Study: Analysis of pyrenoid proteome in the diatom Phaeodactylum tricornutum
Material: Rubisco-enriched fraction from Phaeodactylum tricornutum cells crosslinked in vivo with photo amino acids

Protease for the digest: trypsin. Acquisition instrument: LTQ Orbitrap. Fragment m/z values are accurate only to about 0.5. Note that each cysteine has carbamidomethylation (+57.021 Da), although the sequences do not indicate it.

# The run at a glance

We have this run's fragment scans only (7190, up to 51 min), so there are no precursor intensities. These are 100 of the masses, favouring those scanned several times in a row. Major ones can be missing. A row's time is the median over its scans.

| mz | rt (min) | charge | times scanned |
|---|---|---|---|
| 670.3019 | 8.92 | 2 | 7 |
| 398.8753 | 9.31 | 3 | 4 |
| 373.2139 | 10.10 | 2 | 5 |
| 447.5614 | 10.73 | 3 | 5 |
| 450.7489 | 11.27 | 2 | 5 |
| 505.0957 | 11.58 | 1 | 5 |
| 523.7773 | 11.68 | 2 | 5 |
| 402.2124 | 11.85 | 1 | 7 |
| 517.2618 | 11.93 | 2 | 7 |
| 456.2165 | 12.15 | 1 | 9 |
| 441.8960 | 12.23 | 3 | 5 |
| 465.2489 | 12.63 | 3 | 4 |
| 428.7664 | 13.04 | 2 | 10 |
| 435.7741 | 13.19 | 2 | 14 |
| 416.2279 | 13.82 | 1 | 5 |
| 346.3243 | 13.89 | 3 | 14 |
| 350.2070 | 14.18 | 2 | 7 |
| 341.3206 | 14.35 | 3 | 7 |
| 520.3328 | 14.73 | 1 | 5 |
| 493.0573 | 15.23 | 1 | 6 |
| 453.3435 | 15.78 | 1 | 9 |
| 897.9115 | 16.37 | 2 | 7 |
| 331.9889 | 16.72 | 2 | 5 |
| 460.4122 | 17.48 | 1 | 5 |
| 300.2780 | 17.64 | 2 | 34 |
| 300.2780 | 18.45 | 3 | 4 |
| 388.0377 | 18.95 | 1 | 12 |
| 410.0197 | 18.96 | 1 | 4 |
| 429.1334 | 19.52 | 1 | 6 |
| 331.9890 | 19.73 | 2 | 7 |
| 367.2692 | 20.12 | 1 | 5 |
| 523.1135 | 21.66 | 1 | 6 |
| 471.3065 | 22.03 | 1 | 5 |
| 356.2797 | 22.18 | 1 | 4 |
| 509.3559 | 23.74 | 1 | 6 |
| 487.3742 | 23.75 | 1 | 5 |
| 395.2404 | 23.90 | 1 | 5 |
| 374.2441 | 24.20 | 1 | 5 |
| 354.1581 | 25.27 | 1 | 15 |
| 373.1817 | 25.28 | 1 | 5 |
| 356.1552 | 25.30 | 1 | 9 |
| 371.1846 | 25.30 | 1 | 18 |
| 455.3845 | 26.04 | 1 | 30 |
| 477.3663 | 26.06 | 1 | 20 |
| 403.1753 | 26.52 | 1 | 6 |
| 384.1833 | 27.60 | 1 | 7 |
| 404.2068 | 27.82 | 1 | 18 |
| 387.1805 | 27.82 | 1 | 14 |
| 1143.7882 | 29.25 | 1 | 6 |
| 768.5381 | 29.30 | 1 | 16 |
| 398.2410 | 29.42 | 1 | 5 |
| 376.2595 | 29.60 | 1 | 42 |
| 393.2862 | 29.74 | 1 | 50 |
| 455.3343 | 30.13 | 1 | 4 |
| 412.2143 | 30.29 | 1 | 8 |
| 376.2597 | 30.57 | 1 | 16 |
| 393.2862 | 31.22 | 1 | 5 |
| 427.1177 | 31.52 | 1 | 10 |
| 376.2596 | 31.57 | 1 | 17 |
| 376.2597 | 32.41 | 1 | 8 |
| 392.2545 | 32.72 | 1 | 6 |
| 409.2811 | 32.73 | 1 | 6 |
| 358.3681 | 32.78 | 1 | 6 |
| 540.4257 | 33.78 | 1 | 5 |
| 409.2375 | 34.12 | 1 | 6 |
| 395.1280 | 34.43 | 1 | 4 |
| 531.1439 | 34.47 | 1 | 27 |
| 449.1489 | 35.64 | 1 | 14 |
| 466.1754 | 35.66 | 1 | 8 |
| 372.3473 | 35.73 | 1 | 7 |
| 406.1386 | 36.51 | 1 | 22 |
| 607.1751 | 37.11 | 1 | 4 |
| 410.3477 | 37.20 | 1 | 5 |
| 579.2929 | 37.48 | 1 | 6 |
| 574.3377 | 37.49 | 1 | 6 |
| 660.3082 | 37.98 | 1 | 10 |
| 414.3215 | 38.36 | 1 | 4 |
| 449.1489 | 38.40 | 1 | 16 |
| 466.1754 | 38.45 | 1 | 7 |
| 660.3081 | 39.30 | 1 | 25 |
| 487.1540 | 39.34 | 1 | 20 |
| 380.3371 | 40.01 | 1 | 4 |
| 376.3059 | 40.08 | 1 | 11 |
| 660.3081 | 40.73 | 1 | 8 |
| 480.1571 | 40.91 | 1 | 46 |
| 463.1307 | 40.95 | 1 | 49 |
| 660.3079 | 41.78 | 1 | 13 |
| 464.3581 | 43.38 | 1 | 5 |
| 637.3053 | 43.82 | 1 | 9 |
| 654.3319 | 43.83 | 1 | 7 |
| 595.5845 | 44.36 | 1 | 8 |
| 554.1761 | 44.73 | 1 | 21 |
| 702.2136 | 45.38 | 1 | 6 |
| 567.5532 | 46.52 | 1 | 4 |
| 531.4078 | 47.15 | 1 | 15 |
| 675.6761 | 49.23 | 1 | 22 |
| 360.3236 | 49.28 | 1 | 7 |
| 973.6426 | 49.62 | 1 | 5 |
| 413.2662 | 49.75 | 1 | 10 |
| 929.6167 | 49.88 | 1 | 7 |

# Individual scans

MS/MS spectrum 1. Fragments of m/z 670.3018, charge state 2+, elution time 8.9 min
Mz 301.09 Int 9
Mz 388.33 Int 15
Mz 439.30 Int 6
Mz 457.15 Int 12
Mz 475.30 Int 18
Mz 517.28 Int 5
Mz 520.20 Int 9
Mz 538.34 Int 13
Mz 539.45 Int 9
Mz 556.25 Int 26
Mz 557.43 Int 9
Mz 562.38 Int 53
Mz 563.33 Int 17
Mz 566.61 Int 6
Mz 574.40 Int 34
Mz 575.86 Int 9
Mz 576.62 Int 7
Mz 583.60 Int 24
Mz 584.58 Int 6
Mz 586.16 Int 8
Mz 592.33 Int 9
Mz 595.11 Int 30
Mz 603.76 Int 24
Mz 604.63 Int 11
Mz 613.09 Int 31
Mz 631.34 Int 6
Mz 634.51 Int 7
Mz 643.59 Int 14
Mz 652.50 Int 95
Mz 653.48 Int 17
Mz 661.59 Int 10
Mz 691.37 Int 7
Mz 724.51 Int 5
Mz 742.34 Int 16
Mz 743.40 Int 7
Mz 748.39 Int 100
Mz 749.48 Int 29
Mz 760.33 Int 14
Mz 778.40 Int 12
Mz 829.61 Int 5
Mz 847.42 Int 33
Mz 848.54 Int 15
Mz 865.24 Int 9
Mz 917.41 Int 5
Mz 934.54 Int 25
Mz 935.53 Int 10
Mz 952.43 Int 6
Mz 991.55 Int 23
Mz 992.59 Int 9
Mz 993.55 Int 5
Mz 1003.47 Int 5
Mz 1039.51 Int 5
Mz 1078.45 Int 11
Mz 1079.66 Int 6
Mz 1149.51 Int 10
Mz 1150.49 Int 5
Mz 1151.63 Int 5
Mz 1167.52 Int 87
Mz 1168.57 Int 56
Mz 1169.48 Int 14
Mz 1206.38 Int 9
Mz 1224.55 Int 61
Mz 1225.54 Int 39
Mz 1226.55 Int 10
Peptide: SSSSGSVGESSSKGP
Confidence: 99%
Fragment assignments:
  748.39 y8
  1167.52 b13
  1224.55 b14
  1168.57 b13 iso1
  562.38 y6
  1225.54 b14 iso1
  847.42 y9
  613.09 b14 2+
  749.48 y8 iso1
  934.54 y10
  583.60 y13 2+
  991.55 y11
  475.30 y5
  563.33 y6 iso1
  848.54 y9 iso1
  388.33 y4
  760.33 b9-H2O
  778.40 b9
  1078.45 y12
  935.53 y10 iso1
  1149.51 b13-H2O
  661.59 parent-H2O 2+
  592.33 b7
  301.09 y3
  992.59 y11 iso1
  691.37 y7
  952.43 b11
  631.34 b8-H2O
  1039.51 b12
  917.41 y10-NH3

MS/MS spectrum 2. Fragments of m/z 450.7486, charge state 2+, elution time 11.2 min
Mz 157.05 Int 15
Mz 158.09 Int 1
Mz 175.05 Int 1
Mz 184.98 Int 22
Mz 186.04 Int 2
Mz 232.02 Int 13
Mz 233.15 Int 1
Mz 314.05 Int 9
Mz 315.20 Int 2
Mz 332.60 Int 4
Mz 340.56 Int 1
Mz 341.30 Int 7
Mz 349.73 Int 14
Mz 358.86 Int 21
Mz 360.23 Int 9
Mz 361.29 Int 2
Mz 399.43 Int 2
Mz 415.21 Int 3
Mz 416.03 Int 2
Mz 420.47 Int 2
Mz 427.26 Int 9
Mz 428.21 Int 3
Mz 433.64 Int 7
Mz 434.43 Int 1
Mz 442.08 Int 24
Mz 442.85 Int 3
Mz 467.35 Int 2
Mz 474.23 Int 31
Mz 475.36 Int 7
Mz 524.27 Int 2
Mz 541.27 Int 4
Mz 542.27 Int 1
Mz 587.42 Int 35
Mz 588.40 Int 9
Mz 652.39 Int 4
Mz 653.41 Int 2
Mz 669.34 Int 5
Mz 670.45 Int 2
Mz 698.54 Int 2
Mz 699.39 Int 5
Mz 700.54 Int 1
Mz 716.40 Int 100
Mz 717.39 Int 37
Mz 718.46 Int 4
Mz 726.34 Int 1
Peptide: AIELNQGR
Confidence: 99%
Fragment assignments:
  716.40 y6
  717.39 y6 iso1
  587.42 y5
  474.23 y4
  184.98 b2
  358.86 y6 2+
  157.05 a2 or y1-H2O
  349.73 y6-H2O 2+
  232.02 y2
  427.26 b4
  314.05 b3
  588.40 y5 iso1
  360.23 y3
  475.36 y4 iso1
  669.34 b6
  699.39 y6-NH3
  652.39 b6-NH3
  541.27 b5
  428.21 b4 iso1
  415.21 y7 2+
  670.45 b6 iso1
  653.41 b6-NH3 iso1
  361.29 y3 iso1
  542.27 b5 iso1
  700.54 y6-NH3 iso1

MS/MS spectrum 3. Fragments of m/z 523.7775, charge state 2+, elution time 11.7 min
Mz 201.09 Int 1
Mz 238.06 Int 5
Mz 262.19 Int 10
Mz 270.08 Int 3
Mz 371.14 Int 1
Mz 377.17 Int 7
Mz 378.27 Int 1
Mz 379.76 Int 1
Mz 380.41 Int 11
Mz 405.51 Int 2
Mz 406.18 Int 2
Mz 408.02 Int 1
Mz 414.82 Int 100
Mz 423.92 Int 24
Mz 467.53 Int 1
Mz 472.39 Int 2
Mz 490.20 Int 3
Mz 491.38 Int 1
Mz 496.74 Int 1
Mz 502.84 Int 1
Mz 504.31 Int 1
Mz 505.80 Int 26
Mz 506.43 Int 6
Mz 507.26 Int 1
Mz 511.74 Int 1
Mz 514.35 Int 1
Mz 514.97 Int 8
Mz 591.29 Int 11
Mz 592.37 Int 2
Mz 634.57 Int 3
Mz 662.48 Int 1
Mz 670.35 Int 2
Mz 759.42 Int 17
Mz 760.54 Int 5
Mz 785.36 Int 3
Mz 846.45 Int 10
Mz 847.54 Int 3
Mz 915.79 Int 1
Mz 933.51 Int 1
Peptide: ISSPELSASR
Confidence: 99%
Fragment assignments:
  414.82 y8-H2O 2+
  423.92 y8 2+
  759.42 y7
  380.41 y7 2+
  846.45 y8
  262.19 y2
  514.97 parent-H2O 2+
  760.54 y7 iso1
  270.08 b3-H2O
  847.54 y8 iso1
  785.36 b8

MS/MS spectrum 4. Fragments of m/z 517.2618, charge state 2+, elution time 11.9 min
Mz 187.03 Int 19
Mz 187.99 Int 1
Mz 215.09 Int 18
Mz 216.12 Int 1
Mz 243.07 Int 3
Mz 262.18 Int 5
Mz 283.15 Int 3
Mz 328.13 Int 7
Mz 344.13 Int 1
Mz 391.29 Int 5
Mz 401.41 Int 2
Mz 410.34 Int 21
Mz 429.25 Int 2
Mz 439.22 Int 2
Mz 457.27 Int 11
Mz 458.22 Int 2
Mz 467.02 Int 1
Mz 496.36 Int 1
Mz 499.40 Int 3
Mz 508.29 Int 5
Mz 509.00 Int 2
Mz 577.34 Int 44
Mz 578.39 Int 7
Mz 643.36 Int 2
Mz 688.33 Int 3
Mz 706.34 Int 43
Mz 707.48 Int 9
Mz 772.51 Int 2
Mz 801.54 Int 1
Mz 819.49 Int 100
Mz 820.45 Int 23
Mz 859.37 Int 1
Peptide: TLLEGEESR
Confidence: 99%
Fragment assignments:
  819.49 y7
  577.34 y5
  706.34 y6
  820.45 y7 iso1
  410.34 y7 2+
  187.03 a2
  215.09 b2
  457.27 b4
  707.48 y6 iso1
  328.13 b3
  578.39 y5 iso1
  508.29 parent-H2O 2+
  391.29 y3
  262.18 y2
  688.33 y6-H2O
  772.51 b7
  643.36 b6
  458.22 b4 iso1

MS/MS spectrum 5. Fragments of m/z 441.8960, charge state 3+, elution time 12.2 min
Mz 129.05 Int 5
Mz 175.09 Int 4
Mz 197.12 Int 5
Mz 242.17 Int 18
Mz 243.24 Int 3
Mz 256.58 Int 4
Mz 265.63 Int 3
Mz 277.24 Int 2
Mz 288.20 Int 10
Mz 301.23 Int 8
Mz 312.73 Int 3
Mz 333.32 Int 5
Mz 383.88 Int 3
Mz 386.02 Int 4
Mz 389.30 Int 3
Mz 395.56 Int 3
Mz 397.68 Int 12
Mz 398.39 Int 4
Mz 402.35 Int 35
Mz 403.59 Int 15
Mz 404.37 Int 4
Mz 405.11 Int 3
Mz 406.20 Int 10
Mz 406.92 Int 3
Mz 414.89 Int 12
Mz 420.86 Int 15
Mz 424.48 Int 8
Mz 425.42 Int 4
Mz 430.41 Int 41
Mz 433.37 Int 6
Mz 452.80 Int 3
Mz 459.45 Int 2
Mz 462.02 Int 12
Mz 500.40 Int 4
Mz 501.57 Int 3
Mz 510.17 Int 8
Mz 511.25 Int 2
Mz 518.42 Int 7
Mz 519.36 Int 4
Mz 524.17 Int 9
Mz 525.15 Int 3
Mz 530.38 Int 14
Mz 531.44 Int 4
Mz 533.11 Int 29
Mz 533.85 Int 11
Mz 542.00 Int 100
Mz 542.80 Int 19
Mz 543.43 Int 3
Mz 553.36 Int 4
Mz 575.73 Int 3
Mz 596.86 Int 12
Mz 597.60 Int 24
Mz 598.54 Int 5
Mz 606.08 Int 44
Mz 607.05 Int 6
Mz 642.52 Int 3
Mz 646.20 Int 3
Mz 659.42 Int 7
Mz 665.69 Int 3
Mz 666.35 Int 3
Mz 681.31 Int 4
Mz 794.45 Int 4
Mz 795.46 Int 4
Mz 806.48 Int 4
Peptide: IKFEM[+15.9949]EQNLR
Confidence: 99%
Fragment assignments:
  542.00 y8 2+
  606.08 y9 2+
  402.35 y3
  242.17 b2
  530.38 y4
  397.68 b6 2+
  462.02 b7 2+
  596.86 y9-H2O 2+
  288.20 y2
  518.42 b4
  659.42 y5
  333.32 b5 2+
  175.09 y1
  794.45 b6
  531.44 y4 iso1
  806.48 y6
  389.30 b3

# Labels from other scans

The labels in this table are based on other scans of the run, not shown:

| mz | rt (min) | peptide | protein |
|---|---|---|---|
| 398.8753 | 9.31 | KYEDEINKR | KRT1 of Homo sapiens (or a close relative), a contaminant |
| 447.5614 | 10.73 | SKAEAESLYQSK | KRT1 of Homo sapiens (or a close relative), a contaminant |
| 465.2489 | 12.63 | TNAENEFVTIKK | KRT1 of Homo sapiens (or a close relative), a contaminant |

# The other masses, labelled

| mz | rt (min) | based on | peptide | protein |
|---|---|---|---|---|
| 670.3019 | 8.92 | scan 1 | SSSSGSVGESSSKGP | KRT10 of Homo sapiens (or a close relative), a contaminant |
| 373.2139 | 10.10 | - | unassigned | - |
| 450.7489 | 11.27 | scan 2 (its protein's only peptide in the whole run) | AIELNQGR | Protein fucoxanthin chlorophyll a/c protein (A0A8J9X526) (or a close relative) (rests on one peptide) |
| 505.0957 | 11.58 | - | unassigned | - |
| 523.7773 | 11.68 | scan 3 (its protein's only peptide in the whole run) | ISSPELSASR | SOUL heme-binding protein (B7G284) (rests on one peptide) |
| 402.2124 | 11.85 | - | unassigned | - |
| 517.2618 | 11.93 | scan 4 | TLLEGEESR | KRT1 of Homo sapiens (or a close relative), a contaminant |
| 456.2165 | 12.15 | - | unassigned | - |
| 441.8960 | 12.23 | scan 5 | IKFEM[+15.9949]EQNLR | KRT9 of Homo sapiens (or a close relative), a contaminant |
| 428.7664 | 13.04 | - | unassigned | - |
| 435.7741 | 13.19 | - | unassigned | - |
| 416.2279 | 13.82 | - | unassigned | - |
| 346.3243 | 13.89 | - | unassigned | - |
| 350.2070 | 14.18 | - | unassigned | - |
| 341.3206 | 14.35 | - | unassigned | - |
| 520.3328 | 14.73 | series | probably a PEG-type polymer or detergent, one of a series 44.026 Da apart in neutral mass | - |
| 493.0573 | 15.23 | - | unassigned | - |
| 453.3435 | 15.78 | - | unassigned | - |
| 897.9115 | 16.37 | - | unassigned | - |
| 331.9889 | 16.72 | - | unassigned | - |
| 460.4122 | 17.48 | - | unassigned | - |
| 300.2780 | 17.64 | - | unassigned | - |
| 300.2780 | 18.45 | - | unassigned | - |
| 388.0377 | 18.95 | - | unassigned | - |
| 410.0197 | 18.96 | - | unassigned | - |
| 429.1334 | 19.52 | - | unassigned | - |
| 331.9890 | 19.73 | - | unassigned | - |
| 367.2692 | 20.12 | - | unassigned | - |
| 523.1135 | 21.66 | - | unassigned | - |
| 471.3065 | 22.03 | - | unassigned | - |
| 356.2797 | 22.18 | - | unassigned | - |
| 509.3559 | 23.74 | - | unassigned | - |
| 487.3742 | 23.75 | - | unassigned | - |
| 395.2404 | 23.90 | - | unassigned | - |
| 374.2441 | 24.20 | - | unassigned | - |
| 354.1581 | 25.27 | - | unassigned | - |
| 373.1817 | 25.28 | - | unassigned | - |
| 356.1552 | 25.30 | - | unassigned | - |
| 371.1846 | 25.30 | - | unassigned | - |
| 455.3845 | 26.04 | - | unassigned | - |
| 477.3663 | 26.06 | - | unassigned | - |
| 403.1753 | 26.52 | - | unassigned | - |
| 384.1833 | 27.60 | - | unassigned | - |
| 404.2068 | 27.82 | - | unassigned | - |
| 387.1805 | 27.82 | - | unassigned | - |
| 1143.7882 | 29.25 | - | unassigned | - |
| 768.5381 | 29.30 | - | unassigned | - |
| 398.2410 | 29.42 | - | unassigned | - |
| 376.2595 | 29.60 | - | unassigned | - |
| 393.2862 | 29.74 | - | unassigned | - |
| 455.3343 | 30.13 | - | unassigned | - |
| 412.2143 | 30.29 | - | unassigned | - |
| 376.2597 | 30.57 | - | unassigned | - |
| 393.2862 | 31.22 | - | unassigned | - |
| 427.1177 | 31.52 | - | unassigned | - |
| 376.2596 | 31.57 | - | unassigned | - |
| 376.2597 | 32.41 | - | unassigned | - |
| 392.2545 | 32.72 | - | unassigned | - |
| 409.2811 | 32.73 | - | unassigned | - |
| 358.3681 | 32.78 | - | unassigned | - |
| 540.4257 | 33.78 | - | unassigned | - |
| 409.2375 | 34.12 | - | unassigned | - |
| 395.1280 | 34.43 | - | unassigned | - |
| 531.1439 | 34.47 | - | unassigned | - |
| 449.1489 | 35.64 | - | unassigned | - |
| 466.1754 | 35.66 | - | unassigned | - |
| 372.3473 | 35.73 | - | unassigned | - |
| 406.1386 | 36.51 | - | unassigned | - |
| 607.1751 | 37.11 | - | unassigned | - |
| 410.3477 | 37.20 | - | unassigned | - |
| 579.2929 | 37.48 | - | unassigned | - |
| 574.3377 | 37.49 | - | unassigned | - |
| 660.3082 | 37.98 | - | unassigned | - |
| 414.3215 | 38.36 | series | probably a PEG-type polymer or detergent, one of a series 44.026 Da apart in neutral mass | - |
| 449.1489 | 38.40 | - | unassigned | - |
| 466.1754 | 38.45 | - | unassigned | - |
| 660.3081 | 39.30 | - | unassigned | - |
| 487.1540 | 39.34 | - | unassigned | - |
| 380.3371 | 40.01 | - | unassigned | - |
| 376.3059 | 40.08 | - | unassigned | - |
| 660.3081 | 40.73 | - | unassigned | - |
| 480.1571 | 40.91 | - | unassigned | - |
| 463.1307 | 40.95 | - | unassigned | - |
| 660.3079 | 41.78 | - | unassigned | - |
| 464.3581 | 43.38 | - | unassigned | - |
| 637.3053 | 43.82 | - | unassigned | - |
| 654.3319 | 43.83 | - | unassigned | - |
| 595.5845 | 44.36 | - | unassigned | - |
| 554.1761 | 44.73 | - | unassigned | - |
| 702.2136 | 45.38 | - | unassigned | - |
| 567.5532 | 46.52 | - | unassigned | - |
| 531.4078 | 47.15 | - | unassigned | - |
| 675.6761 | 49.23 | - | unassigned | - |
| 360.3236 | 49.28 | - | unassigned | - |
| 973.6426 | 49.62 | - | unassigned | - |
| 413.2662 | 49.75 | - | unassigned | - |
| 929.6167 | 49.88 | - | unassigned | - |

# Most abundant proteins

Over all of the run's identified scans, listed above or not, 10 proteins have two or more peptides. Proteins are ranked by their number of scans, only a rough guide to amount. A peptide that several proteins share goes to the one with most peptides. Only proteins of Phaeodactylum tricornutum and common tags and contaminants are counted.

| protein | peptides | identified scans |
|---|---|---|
| Keratin, type II cytoskeletal 1 (KRT1, P04264, Homo sapiens), a common contaminant | 18 | 38 |
| Keratin, type I cytoskeletal 10 (KRT10, P13645, Homo sapiens), a common contaminant | 17 | 38 |
| Keratin, type I cytoskeletal 9 (KRT9, P35527, Homo sapiens), a common contaminant | 9 | 22 |
| Trypsin (P00761, Sus scrofa), a common contaminant | 2 | 22 |
| Keratin, type II cytoskeletal 2 epidermal (KRT2, P35908, Homo sapiens), a common contaminant | 15 | 20 |
| Ribulose bisphosphate carboxylase large chain (rbcL, Q9TK52) | 4 | 9 |
| Keratin, type II cytoskeletal 5 (KRT5, P13647, Homo sapiens), a common contaminant | 5 | 7 |
| Keratin, type I cytoskeletal 14 (KRT14, P02533, Homo sapiens), a common contaminant | 3 | 4 |
| Clathrin heavy chain linker core motif domain-containing protein (PTTT1_LOCUS16091, A0A8J9S407) | 2 | 2 |
| Uncharacterized protein (PHATRDRAFT_50214, B7GDC2) | 2 | 2 |